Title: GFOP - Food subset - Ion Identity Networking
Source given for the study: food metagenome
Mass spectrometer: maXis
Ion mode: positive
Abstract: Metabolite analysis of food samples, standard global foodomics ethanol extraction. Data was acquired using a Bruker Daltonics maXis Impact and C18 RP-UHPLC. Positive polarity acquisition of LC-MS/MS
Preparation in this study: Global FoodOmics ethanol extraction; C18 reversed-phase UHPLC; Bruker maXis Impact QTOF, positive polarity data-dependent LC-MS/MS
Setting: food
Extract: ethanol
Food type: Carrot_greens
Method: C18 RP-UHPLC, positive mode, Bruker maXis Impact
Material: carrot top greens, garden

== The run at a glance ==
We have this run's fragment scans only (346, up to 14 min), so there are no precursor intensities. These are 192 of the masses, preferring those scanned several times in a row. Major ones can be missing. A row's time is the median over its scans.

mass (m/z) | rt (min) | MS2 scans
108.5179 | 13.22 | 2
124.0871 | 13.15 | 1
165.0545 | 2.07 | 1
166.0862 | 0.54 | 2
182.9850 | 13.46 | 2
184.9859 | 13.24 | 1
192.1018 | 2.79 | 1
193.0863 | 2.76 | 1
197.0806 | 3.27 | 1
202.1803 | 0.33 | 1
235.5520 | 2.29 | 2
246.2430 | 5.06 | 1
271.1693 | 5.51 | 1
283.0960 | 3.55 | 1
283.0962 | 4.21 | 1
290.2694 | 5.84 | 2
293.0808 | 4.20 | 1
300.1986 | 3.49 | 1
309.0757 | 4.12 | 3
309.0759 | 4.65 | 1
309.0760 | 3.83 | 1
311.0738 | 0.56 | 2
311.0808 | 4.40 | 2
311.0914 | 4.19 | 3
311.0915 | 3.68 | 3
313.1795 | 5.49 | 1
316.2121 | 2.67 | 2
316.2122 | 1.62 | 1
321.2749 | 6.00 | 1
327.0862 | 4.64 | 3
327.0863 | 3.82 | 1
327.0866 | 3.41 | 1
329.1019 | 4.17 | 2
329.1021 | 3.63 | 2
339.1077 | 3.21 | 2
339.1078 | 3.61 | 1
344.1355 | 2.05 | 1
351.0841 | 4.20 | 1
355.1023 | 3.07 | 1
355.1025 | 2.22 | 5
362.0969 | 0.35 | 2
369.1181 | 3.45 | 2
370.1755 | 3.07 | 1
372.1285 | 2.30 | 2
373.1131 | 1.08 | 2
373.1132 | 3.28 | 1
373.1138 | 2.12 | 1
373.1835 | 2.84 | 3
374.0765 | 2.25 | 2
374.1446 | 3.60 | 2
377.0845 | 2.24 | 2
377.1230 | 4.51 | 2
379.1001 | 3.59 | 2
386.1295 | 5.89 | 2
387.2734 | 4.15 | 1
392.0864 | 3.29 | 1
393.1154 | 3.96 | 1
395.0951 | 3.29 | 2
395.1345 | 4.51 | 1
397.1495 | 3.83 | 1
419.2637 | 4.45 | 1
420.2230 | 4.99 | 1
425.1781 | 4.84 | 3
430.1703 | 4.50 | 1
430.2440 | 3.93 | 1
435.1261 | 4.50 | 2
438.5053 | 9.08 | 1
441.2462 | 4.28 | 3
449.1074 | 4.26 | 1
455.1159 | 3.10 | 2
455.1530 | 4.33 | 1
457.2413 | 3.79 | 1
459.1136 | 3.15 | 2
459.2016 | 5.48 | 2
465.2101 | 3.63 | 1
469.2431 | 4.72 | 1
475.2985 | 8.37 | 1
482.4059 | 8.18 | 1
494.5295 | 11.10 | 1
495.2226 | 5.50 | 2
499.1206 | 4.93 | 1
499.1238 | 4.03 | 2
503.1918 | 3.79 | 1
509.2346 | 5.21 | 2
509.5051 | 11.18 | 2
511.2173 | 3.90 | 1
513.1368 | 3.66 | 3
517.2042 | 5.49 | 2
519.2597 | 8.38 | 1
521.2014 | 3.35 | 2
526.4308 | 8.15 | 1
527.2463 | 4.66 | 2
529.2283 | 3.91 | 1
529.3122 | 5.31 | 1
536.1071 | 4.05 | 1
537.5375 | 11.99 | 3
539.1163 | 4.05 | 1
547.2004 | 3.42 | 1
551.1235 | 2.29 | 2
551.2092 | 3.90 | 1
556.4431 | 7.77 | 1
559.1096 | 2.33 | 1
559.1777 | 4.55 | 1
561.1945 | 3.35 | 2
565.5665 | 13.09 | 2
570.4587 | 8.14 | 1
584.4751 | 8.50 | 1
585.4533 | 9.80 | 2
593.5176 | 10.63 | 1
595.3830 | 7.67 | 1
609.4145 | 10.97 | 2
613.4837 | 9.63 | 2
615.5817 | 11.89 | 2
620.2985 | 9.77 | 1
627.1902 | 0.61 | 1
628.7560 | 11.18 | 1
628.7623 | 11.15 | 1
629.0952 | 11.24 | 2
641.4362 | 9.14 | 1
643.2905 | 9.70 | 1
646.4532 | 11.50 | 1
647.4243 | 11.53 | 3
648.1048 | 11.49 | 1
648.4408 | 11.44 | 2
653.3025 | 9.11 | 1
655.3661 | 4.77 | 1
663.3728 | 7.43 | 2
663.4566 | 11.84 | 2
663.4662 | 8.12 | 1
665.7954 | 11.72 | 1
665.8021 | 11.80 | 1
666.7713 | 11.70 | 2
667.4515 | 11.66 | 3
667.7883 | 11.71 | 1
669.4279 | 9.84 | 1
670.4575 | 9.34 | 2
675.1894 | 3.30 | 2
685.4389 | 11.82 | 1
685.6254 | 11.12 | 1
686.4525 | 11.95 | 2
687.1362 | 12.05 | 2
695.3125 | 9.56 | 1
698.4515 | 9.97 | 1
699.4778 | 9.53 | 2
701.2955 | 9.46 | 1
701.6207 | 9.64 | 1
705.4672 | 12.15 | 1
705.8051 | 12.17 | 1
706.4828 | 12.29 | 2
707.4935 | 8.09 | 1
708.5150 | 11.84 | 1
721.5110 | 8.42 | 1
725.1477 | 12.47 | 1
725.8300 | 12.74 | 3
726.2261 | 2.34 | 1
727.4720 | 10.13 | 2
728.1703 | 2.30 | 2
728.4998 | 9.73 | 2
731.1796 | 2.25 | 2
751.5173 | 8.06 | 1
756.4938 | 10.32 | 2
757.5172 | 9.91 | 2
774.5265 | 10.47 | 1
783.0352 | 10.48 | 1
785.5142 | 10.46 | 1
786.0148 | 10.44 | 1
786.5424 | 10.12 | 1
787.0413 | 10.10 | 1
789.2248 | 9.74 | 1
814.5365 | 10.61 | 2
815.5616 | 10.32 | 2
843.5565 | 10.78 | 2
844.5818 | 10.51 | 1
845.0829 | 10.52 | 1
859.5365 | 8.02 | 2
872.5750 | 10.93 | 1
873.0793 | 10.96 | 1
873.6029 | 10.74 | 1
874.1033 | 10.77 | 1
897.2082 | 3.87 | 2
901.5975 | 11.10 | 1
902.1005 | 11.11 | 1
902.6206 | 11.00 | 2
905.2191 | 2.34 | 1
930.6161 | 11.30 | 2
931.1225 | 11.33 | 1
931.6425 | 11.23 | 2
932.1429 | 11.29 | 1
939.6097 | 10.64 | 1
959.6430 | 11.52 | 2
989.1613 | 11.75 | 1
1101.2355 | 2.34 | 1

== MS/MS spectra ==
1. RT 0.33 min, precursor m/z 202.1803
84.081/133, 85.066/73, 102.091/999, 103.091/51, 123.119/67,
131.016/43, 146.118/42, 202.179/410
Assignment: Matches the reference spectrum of 4-Hydroxy-1-(2-hydroxyethyl)-2,2,6,6-tetramethylpiperidine. Formula C11H23NO2, ion [M+H]+, structure OC1CC(C)(C)N(CCO)C(C)(C)C1.
Fragment ions: 202.179: C11H24NO2+ (precursor); 146.118: C7H16NO2+ (C4H8 lost); 102.091: C5H12NO+; 84.081: C5H10N+ tetrahydropyridinium (piperidine type)

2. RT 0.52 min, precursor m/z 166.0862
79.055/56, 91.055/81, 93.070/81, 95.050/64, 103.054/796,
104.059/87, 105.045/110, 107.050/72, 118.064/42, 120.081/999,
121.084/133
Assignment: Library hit: Phenylalanine; C9H11NO2; [M+H]+; NC(Cc1ccccc1)C(=O)O. Belongs to Organic acids and derivatives > Carboxylic acids and derivatives.
Fragment ions: 120.081: C8H10N+ phenylalanine immonium; 107.050: C7H7O+ (C2H5NO lost); 103.054: C8H7+ (CH5NO2 lost); 95.050: C6H7O+ (C3H5NO lost); 93.070: C7H9+ from *Cc1ccccc1; 79.055: C6H7+ from *c1ccccc1

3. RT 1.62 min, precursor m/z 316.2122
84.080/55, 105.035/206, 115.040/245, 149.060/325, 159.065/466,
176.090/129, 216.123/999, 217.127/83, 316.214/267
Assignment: Tentatively COC(=O)CCC(=O)OCCN1C(C)(C)CC(O)CC1(C)C or a related isomer (C16H29NO5, [M+H]+). (p = 0.52).
Candidates for C16H29NO5 [M+H]+, with the chance of each: COC(=O)CCC(=O)OCCN1C(C)(C)CC(O)CC1(C)C: 0.41; C=C(CC(=O)OC)OOCCN1C(C)(C)CC(O)CC1(C)C: 0.07; COC(=O)CCC(=O)OCCN1C(C)(C)CCC(O)C1(C)C: 0.05; other: 0.47
Fragment ions: 316.214: C16H30NO5+ (precursor); 216.123: C10H18NO4+; 159.065: C7H11O4+; 149.060: C9H9O2+; 84.080: C5H10N+

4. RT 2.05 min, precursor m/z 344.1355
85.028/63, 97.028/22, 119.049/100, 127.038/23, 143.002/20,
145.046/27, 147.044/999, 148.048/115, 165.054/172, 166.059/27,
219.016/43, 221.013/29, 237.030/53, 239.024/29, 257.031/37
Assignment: [M+NH4]+ of C15H18O8: Coumaroyl Hexoside, O=C(C=Cc1ccc(O)cc1)OC1OC(CO)C(O)C(O)C1O, or an isomer much like it. (p = 0.93). Class: Cinnamic acids and derivatives.
Candidates for C15H18O8 [M+NH4]+, with the chance of each: Coumaroyl Hexoside, O=C(C=Cc1ccc(O)cc1)OC1OC(CO)C(O)C(O)C1O: 0.50; O=C(C=Cc1ccccc1O)OC1OC(CO)C(O)C(O)C1O: 0.05; O=C(C=Cc1ccc(O)cc1)OCC1OC(O)C(O)C(O)C1O: 0.04; O=C(O)C=Cc1ccc(OC2OC(CO)C(O)C(O)C2O)cc1: 0.04; other: 0.37
Fragment ions: 165.054: C9H9O3+; 147.044: C9H7O2+; 119.049: C8H7O+; 85.028: C4H5O2+

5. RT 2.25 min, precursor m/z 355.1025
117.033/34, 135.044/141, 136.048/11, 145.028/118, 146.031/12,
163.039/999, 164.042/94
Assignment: [M+H]+ of Chlorogenic Acid (C16H18O9); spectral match. O=C(C=Cc1ccc(O)c(O)c1)OC1CC(O)(C(=O)O)CC(O)C1O Alternative with the same formula: Cryptochlorogenic acid (O=C(C=Cc1ccc(O)c(O)c1)OC1C(O)CC(O)(C(=O)O)CC1O). Belongs to Organooxygen compounds.
Fragment ions: 163.039: C9H7O3+; 145.028: C9H5O2+; 135.044: C8H7O2+; 117.033: C8H5O+

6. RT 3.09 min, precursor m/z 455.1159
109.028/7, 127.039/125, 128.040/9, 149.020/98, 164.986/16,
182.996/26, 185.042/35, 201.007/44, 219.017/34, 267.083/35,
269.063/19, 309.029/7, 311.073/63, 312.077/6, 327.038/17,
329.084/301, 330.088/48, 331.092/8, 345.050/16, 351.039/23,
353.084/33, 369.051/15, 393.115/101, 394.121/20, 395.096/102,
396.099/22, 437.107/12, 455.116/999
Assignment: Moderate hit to Licoagroside B, OC1C(O)C(COC(=O)CC(C)(O)CC(=O)O)OC(Oc2c(C)occc2=O)C1O; C18H24O12 as [M+Na]+. The formula is firmer than the structure. (Saccharolipids).
Fragment ions: 455.116: C18H24NaO12+ (precursor); 395.096: C16H20NaO10+ (C2H4O2 lost); 393.115: C17H22NaO9+ (CH2O3 lost); 353.084: C14H18NaO9+; 329.084: C12H18NaO9+; 311.073: C12H16NaO8+; 269.063: C10H14NaO7+; 267.083: C11H16NaO6+; 185.042: C6H10NaO5+; 149.020: C6H6NaO3+; 127.039: C6H7O3+

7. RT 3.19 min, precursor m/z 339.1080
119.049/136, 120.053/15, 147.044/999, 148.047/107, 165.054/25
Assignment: Tentatively 4-P-Coumaroylquinic acid, O=C(C=Cc1ccc(O)cc1)OC1C(O)CC(O)(C(=O)O)CC1O or a related isomer (C16H18O8, [M+H]+). (p = 0.58).
Fragment ions: 147.044: C9H7O2+; 119.049: C8H7O+

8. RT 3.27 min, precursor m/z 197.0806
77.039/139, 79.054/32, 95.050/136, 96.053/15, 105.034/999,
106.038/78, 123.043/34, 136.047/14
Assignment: Likely 2,3-dihydroxypropyl benzoate, O=C(OCC(O)CO)c1ccccc1 (C10H12O4, [M+H]+). (p = 0.71). Class: Benzene and substituted derivatives.
Candidates for C10H12O4 [M+H]+, with the chance of each: 2,3-dihydroxypropyl benzoate, O=C(OCC(O)CO)c1ccccc1: 0.71; other: 0.29
Fragment ions: 105.034: C7H5O+ benzoyl; 95.050: C6H7O+; 77.039: C6H5+ phenyl

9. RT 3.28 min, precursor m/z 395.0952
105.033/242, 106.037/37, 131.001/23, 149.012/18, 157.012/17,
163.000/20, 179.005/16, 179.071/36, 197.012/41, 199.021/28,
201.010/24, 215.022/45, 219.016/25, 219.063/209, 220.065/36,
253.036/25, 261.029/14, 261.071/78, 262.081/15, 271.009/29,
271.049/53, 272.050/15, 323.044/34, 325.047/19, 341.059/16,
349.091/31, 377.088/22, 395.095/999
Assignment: Likely O=C(OCC(O)COC1OC(C(=O)O)C(O)C(O)C1O)c1ccccc1 or a close isomer (C16H20O10, [M+Na]+). (p = 0.74). Class: Organooxygen compounds.
Candidates for C16H20O10 [M+Na]+, with the chance of each: O=C(OCC(O)COC1OC(C(=O)O)C(O)C(O)C1O)c1ccccc1: 0.39; O=C(OCC(CO)OC1OC(C(=O)O)C(O)C(O)C1O)c1ccccc1 (in silico): 0.05; other: 0.56
Fragment ions: 395.095: C16H20NaO10+ (precursor); 271.009: C10H7O9+; 219.063: C10H12NaO4+; 199.021: C6H8NaO6+; 163.000: C6H4NaO4+; 105.033: C7H5O+

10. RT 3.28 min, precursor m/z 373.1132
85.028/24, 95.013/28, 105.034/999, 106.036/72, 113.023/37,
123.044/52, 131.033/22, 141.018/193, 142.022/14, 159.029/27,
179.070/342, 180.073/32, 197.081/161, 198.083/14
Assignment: Appears at about the same time as scan 9, and the two masses fit one molecule, C16H20O10, as [M+Na]+ there and [M+H]+ here. Without that clue: [M+H]+, C16H20O10, O=C(OCC(O)COC1OC(C(=O)O)C(O)C(O)C1O)c1ccccc1, 6-(3-benzoyloxy-2-hydroxypropoxy)-3,4,5-trihydroxyoxane-2-carboxylic acid [level 2] Stereochemistry is not determined. Class: Organic oxygen compounds / Organooxygen compounds.
Fragment ions: 197.081: C10H13O4+; 179.070: C10H11O3+; 159.029: C6H7O5+; 141.018: C6H5O4+; 123.044: C7H7O2+; 105.034: C7H5O+; 95.013: C5H3O2+; 85.028: C4H5O2+

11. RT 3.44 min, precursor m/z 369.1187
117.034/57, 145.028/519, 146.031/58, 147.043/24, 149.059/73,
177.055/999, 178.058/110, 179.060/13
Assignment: Level 2: 4-Feruloylquinic acid | C17H20O9 | [M+H]+ | O(C)c1cc(C=CC(=O)OC2C(O)CC(O)(C(=O)O)CC2O)ccc1O Ambiguous: 3-O-Feruloylquinic acid (COc1cc(C=CC(=O)OC2CC(O)(C(=O)O)CC(O)C2O)ccc1O) fits too. Class: Organic oxygen compounds > Organooxygen compounds.
Fragment ions: 177.055: C10H9O3+; 149.059: C9H9O2+; 145.028: C9H5O2+

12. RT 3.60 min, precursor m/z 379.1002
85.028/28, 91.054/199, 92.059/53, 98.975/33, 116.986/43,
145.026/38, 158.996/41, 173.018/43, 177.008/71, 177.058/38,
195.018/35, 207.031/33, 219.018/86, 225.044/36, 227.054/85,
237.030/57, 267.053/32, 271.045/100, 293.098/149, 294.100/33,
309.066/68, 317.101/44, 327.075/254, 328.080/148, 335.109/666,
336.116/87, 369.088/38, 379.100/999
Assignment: Tentatively O=C(O)CC(=O)OCC1OC(OCc2ccccc2)C(O)C(O)C1O or a related isomer (C16H20O9, [M+Na]+). (p = 0.67).
Fragment ions: 379.100: C16H20NaO9+ (precursor); 335.109: C15H20NaO7+ (CO2 lost); 328.080: C14H16O9+•; 317.101: C15H18NaO6+ (CH2O3 lost); 293.098: C13H18NaO6+ (C3H2O3 lost); 271.045: C11H11O8+; 227.054: C10H11O6+; 145.026: C7H6NaO2+; 91.054: C7H7+; 85.028: C4H5O2+

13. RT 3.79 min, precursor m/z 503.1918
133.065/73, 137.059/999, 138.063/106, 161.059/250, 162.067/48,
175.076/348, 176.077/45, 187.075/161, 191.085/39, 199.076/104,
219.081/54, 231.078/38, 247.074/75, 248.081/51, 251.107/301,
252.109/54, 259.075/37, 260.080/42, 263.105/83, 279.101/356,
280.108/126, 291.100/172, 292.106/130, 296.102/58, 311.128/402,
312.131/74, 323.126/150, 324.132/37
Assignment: Dehydrodiconiferyl alcohol 4-O-beta-D-glucopyranoside, C26H32O11, [M+H-H2O]+, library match (level 2). SMILES COc1cc(C2Oc3c(OC)cc(C=CCO)cc3C2CO)ccc1OC1OC(CO)C(O)C(O)C1O Stereochemistry is not determined. Compound class: Phenylpropanoids and polyketides / 2-arylbenzofuran flavonoids.
Fragment ions: 323.126: C20H19O4+; 311.128: C19H19O4+; 280.108: C18H16O3+•; 279.101: C18H15O3+; 263.105: C18H15O2+; 259.075: C18H11O2+; 251.107: C17H15O2+; 247.074: C17H11O2+; 219.081: C16H11O+; 199.076: C13H11O2+; 191.085: C15H11+; 187.075: C12H11O2+; 175.076: C11H11O2+; 161.059: C10H9O2+; 137.059: C8H9O2+; 133.065: C9H9O+

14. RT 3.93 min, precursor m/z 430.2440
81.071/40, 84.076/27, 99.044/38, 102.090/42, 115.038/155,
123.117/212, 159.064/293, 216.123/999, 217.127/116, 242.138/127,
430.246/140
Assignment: Likely COC(=O)CCC(=O)OCCN1C(C)(C)CC(OC(=O)CCC(=O)OC)CC1(C)C (C21H35NO8, [M+H]+). (p = 0.78). Class: Carboxylic acids and derivatives.
Candidates for C21H35NO8 [M+H]+, with the chance of each: COC(=O)CCC(=O)OCCN1C(C)(C)CC(OC(=O)CCC(=O)OC)CC1(C)C: 0.78; other: 0.22
Fragment ions: 430.246: C21H36NO8+ (precursor); 242.138: C12H20NO4+; 216.123: C10H18NO4+; 159.064: C7H11O4+ from *CCOC(=O)CCC(=O)OC; 123.117: C9H15+; 115.038: C5H7O3+ from *C(=O)CCC(=O)OC

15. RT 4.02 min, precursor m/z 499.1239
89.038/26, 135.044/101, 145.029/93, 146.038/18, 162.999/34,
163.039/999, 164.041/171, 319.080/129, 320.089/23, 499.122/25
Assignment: C25H24O12, seen as [M+H-H2O]+. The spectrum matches Isochlorogenic acid A, O=C(C=Cc1ccc(O)c(O)c1)OC1CC(O)(C(=O)O)CC(OC(=O)C=Cc2ccc(O)c(O)c2)C1O (MSI level 2). The spectrum does not separate it from Cynarin (O=C(C=Cc1ccc(O)c(O)c1)OC1CC(OC(=O)C=Cc2ccc(O)c(O)c2)(C(=O)O)CC(O)C1O). Class: Organooxygen compounds.
Fragment ions: 499.122: C25H23O11+ (precursor); 319.080: C16H15O7+; 163.039: C9H7O3+; 145.029: C9H5O2+; 135.044: C8H7O2+; 89.038: C7H5+

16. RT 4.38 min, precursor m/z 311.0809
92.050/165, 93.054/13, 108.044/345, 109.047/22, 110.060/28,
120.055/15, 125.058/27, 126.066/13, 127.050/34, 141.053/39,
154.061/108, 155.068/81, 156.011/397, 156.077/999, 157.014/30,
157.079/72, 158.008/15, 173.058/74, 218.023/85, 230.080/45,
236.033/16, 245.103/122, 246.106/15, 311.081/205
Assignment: Likely Sulfadimethoxine, COc1cc(NS(=O)(=O)c2ccc(N)cc2)nc(OC)n1 (C12H14N4O4S, [M+H]+). (p = 0.79). Class: Benzene and substituted derivatives.
Candidates for C12H14N4O4S [M+H]+, with the chance of each: Sulfadimethoxine, COc1cc(NS(=O)(=O)c2ccc(N)cc2)nc(OC)n1: 0.79; sulphamoprine, COc1cc(OC)nc(NS(=O)(=O)c2ccc(N)cc2)n1: 0.09; Sulfadoxine, COc1ncnc(NS(=O)(=O)c2ccc(N)cc2)c1OC: 0.05; other: 0.07
Fragment ions: 311.081: C12H15N4O4S+ (precursor); 245.103: C12H13N4O2+ (H2O2S lost); 218.023: C6H8N3O4S+ from *S(=O)(=O)Nc1cc(OC)nc(OC)n1; 156.077: C6H10N3O2+ from *Nc1cc(OC)nc(OC)n1; 156.011: C6H6NO2S+ from *S(=O)(=O)c1ccc(N)cc1; 154.061: C6H8N3O2+ from *Nc1cc(OC)nc(OC)n1; 108.044: C6H6NO+; 92.050: C6H6N+ from *c1ccc(N)cc1

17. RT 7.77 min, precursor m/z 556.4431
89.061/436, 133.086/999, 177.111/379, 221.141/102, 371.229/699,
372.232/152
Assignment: Likely Octaethylene glycol monododecyl ether, CCCCCCCCCCCCOCCOCCOCCOCCOCCOCCOCCOCCO or a close isomer (C28H58O9, [M+NH4]+). (p = 0.75). Class: Organooxygen compounds.
Fragment ions: 371.229: C16H35O9+; 221.141: C13H19NO2+•; 177.111: C8H17O4+; 133.086: C6H13O3+

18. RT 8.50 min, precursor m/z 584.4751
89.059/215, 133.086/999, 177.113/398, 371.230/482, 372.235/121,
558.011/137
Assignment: Tentatively CCCCCCCCCCCCCCOCCOCCOCCOCCOCCOCCOCCOCCO or a related isomer (C30H62O9, [M+NH4]+). (p = 0.58). Class: Organooxygen compounds.
Fragment ions: 177.113: C8H17O4+; 133.086: C6H13O3+; 89.059: C4H9O2+

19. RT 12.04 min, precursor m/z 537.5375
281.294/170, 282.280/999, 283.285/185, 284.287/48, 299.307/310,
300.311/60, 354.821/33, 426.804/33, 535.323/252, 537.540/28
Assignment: Tentatively N-[2-(hexadecanoylamino)ethyl]hexadecanamide, CCCCCCCCCCCCCCCC(=O)NCCNC(=O)CCCCCCCCCCCCCCC or a related isomer (C34H68N2O2, [M+H]+). (p = 0.67). Class: Fatty Acyls.
Fragment ions: 537.540: C34H69N2O2+ (precursor); 299.307: C18H39N2O+; 282.280: C18H36NO+; 281.294: C18H37N2+

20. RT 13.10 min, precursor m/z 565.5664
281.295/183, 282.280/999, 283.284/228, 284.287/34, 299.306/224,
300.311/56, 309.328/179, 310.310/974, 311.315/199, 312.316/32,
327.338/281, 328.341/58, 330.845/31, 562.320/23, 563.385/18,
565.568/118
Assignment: Likely N-[2-(hexadecanoylamino)ethyl]octadecanamide, CCCCCCCCCCCCCCCCCC(=O)NCCNC(=O)CCCCCCCCCCCCCCC or a close isomer (C36H72N2O2, [M+H]+). (p = 0.73). Class: Fatty Acyls.
Fragment ions: 565.568: C36H73N2O2+ (precursor); 327.338: C20H43N2O+; 310.310: C20H40NO+; 309.328: C20H41N2+; 299.306: C18H39N2O+; 282.280: C18H36NO+; 281.295: C18H37N2+

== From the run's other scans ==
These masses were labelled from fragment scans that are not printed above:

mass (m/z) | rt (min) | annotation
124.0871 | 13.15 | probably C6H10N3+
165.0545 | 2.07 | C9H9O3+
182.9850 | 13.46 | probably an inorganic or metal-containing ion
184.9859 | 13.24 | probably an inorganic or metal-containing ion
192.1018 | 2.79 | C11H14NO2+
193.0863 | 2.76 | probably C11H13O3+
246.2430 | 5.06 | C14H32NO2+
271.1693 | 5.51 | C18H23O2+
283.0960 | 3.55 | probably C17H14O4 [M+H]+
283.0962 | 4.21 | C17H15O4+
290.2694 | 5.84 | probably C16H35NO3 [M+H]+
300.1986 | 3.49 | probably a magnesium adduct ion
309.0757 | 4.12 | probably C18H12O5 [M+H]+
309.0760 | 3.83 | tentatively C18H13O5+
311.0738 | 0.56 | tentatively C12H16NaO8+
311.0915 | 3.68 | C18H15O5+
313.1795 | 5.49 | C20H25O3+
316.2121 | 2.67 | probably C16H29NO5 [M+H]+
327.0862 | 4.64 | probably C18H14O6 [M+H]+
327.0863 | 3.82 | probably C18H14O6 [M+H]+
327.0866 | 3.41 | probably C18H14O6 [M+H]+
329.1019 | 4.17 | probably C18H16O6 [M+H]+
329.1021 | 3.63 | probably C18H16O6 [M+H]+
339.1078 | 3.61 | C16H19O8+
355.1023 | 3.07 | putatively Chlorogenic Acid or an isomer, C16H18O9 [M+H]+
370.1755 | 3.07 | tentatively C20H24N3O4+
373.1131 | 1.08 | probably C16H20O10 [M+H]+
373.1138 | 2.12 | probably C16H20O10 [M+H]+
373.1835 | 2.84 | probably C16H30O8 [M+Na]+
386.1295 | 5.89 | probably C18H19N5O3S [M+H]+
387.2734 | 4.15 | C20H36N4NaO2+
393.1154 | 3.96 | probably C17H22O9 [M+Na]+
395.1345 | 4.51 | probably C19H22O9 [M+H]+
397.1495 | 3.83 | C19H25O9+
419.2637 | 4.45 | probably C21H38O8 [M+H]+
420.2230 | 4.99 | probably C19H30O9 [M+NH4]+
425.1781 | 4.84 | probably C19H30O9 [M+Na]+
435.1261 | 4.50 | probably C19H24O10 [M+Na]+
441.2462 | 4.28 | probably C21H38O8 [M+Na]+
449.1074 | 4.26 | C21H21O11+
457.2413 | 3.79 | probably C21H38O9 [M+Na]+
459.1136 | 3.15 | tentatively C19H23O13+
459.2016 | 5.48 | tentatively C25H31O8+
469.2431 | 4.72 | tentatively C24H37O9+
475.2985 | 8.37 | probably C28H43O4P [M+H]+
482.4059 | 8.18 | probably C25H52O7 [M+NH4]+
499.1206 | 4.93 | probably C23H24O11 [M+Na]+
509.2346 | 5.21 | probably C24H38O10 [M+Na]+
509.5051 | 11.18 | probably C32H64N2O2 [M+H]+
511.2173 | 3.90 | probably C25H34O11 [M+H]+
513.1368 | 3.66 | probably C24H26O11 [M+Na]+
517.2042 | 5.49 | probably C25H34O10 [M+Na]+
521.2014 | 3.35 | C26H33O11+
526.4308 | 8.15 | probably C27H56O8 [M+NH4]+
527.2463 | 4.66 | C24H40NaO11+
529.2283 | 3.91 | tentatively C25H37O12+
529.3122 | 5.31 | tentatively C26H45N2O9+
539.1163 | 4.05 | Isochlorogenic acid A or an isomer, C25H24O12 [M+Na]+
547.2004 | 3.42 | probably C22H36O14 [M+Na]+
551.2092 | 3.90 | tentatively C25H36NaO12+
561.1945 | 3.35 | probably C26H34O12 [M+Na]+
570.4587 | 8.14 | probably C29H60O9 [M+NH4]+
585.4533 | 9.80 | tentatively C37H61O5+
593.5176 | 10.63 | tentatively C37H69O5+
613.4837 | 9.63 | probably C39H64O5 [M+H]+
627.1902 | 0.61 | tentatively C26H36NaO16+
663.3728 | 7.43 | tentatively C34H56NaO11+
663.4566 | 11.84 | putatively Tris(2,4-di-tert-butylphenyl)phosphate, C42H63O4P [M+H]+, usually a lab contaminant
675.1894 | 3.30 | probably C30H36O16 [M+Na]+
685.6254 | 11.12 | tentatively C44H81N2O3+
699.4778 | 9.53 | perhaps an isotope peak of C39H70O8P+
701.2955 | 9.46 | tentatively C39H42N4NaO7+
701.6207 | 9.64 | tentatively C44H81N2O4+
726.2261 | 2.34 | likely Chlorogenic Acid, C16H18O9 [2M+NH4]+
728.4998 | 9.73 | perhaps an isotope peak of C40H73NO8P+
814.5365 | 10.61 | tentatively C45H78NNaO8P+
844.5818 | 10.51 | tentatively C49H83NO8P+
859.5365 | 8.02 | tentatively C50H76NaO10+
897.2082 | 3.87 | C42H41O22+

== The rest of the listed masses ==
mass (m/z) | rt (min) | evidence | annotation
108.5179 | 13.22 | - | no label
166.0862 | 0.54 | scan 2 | putatively Phenylalanine, C9H11NO2 [M+H]+
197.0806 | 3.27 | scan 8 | likely 2,3-dihydroxypropyl benzoate, C10H12O4 [M+H]+
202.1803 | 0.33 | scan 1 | putatively 4-Hydroxy-1-(2-hydroxyethyl)-2,2,6,6-tetramethylpiperidine, C11H23NO2 [M+H]+, usually a lab contaminant
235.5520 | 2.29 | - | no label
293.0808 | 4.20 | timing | probably [M+H-2H2O]+ of the molecule that gives 329.1019 (C18H16O6)
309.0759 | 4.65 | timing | probably [M+H-H2O]+ of the molecule that gives 327.0862 (C18H14O6)
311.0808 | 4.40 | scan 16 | likely Sulfadimethoxine, C12H14N4O4S [M+H]+, often an added standard
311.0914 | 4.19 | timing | probably [M+H-H2O]+ of the molecule that gives 329.1019 (C18H16O6)
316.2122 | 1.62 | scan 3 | tentatively COC(=O)CCC(=O)OCCN1C(C)(C)CC(O)CC1(C)C or an isomer, C16H29NO5 [M+H]+, usually a lab contaminant
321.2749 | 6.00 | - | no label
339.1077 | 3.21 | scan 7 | tentatively 4-P-Coumaroylquinic acid or an isomer, C16H18O8 [M+H]+
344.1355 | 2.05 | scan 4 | Coumaroyl Hexoside or an isomer, C15H18O8 [M+NH4]+
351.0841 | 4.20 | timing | probably [M+Na]+ of the molecule that gives 329.1019 (C18H16O6)
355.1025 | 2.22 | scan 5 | putatively Chlorogenic Acid or an isomer, C16H18O9 [M+H]+
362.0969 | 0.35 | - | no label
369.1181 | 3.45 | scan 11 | putatively 4-Feruloylquinic acid or an isomer, C17H20O9 [M+H]+
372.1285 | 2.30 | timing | probably [M+NH4]+ of the molecule that gives 355.1025 (putatively Chlorogenic Acid or an isomer)
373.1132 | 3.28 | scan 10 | putatively 6-(3-benzoyloxy-2-hydroxypropoxy)-3,4,5-trihydroxyoxane-2-carboxylic acid or an isomer, C16H20O10 [M+H]+
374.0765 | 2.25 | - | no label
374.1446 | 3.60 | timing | probably [M+NH4]+ of the molecule that gives 379.1001 (tentatively O=C(O)CC(=O)OCC1OC(OCc2ccccc2)C(O)C(O)C1O or an isomer)
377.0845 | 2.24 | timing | probably [M+Na]+ of the molecule that gives 355.1025 (putatively Chlorogenic Acid or an isomer)
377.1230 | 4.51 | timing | probably [M+H-H2O]+ of the molecule that gives 395.1345 (C19H22O9)
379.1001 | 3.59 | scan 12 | tentatively O=C(O)CC(=O)OCC1OC(OCc2ccccc2)C(O)C(O)C1O or an isomer, C16H20O9 [M+Na]+
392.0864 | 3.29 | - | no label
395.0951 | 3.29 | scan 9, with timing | likely O=C(OCC(O)COC1OC(C(=O)O)C(O)C(O)C1O)c1ccccc1 or an isomer, C16H20O10 [M+Na]+, though it may just be [M+Na]+ of the molecule that gives 373.1132 (C16H20O10)
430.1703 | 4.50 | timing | probably [M+NH4]+ of the molecule that gives 435.1261 (C19H24O10)
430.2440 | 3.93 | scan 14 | likely COC(=O)CCC(=O)OCCN1C(C)(C)CC(OC(=O)CCC(=O)OC)CC1(C)C, C21H35NO8 [M+H]+, usually a lab contaminant
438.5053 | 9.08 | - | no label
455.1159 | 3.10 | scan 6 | tentatively Licoagroside B or an isomer, C18H24O12 [M+Na]+
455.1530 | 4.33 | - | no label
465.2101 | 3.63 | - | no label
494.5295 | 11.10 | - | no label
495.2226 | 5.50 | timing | probably [M+H]+ of the molecule that gives 517.2042 (C25H34O10)
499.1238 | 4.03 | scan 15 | putatively Isochlorogenic acid A or an isomer, C25H24O12 [M+H-H2O]+
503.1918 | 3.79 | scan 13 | putatively Dehydrodiconiferyl alcohol 4-O-beta-D-glucopyranoside or an isomer, C26H32O11 [M+H-H2O]+
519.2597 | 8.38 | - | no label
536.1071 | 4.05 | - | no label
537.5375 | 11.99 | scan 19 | tentatively N-[2-(hexadecanoylamino)ethyl]hexadecanamide or an isomer, C34H68N2O2 [M+H]+, usually a lab contaminant
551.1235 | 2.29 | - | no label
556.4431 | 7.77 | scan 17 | likely Octaethylene glycol monododecyl ether or an isomer, C28H58O9 [M+NH4]+, usually a lab contaminant
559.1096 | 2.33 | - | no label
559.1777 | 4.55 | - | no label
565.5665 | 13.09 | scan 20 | likely N-[2-(hexadecanoylamino)ethyl]octadecanamide or an isomer, C36H72N2O2 [M+H]+, usually a lab contaminant
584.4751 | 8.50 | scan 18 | tentatively CCCCCCCCCCCCCCOCCOCCOCCOCCOCCOCCOCCOCCO or an isomer, C30H62O9 [M+NH4]+, usually a lab contaminant
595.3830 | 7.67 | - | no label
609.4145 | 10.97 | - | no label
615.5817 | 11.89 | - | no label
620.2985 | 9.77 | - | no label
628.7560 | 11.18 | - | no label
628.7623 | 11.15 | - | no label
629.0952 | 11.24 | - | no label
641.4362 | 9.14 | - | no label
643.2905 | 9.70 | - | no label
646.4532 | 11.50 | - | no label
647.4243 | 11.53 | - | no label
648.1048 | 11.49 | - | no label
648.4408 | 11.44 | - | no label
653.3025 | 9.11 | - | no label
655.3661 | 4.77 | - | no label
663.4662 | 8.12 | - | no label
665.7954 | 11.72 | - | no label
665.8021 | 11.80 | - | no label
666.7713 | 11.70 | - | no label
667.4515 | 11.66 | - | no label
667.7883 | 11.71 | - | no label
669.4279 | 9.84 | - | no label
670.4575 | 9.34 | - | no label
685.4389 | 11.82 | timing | probably [M+Na]+ of the molecule that gives 663.4566 (putatively Tris(2,4-di-tert-butylphenyl)phosphate), usually a lab contaminant
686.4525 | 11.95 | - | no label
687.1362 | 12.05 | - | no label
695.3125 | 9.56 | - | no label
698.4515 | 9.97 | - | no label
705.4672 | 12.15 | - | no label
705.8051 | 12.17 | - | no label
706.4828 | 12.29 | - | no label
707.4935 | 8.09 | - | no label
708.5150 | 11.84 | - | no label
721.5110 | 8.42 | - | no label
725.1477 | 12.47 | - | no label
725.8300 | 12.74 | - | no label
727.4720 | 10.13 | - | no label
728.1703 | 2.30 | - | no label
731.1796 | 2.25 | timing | probably [2M+Na]+ of the molecule that gives 355.1025 (putatively Chlorogenic Acid or an isomer)
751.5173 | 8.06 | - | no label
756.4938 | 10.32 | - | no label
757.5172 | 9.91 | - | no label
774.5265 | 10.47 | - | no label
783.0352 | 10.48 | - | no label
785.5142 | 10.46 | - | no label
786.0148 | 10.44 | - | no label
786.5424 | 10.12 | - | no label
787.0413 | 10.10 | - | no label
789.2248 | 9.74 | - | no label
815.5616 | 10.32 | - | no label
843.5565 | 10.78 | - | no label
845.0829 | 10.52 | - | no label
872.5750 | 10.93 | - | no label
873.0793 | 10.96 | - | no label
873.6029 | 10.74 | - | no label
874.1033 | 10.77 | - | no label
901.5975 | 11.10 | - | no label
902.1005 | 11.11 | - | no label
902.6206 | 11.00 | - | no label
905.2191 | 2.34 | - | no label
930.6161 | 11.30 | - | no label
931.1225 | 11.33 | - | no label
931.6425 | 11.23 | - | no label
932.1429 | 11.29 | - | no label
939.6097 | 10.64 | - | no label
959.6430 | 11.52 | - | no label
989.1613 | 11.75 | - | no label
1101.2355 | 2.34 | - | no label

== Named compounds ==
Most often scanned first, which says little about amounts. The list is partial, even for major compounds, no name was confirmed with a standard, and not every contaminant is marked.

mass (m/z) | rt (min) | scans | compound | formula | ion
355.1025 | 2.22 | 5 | putatively Chlorogenic Acid or an isomer | C16H18O9 | [M+H]+
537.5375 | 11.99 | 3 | tentatively N-[2-(hexadecanoylamino)ethyl]hexadecanamide or an isomer, usually a lab contaminant | C34H68N2O2 | [M+H]+
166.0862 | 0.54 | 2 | putatively Phenylalanine | C9H11NO2 | [M+H]+
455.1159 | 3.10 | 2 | tentatively Licoagroside B or an isomer | C18H24O12 | [M+Na]+
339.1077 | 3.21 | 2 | tentatively 4-P-Coumaroylquinic acid or an isomer | C16H18O8 | [M+H]+
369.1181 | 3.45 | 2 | putatively 4-Feruloylquinic acid or an isomer | C17H20O9 | [M+H]+
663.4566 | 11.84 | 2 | putatively Tris(2,4-di-tert-butylphenyl)phosphate, usually a lab contaminant | C42H63O4P | [M+H]+
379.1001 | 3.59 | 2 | tentatively O=C(O)CC(=O)OCC1OC(OCc2ccccc2)C(O)C(O)C1O or an isomer | C16H20O9 | [M+Na]+
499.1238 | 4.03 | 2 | putatively Isochlorogenic acid A or an isomer | C25H24O12 | [M+H-H2O]+
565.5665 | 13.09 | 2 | likely N-[2-(hexadecanoylamino)ethyl]octadecanamide or an isomer, usually a lab contaminant | C36H72N2O2 | [M+H]+
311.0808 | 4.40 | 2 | likely Sulfadimethoxine, often an added standard | C12H14N4O4S | [M+H]+
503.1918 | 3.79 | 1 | putatively Dehydrodiconiferyl alcohol 4-O-beta-D-glucopyranoside or an isomer | C26H32O11 | [M+H-H2O]+
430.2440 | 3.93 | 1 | likely COC(=O)CCC(=O)OCCN1C(C)(C)CC(OC(=O)CCC(=O)OC)CC1(C)C, usually a lab contaminant | C21H35NO8 | [M+H]+
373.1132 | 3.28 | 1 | putatively 6-(3-benzoyloxy-2-hydroxypropoxy)-3,4,5-trihydroxyoxane-2-carboxylic acid or an isomer | C16H20O10 | [M+H]+
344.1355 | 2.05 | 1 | Coumaroyl Hexoside or an isomer | C15H18O8 | [M+NH4]+
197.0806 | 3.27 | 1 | likely 2,3-dihydroxypropyl benzoate | C10H12O4 | [M+H]+
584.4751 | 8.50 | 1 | tentatively CCCCCCCCCCCCCCOCCOCCOCCOCCOCCOCCOCCOCCO or an isomer, usually a lab contaminant | C30H62O9 | [M+NH4]+
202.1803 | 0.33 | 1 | putatively 4-Hydroxy-1-(2-hydroxyethyl)-2,2,6,6-tetramethylpiperidine, usually a lab contaminant | C11H23NO2 | [M+H]+
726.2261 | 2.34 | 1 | likely Chlorogenic Acid | C16H18O9 | [2M+NH4]+
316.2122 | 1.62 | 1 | tentatively COC(=O)CCC(=O)OCCN1C(C)(C)CC(O)CC1(C)C or an isomer, usually a lab contaminant | C16H29NO5 | [M+H]+
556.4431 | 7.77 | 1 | likely Octaethylene glycol monododecyl ether or an isomer, usually a lab contaminant | C28H58O9 | [M+NH4]+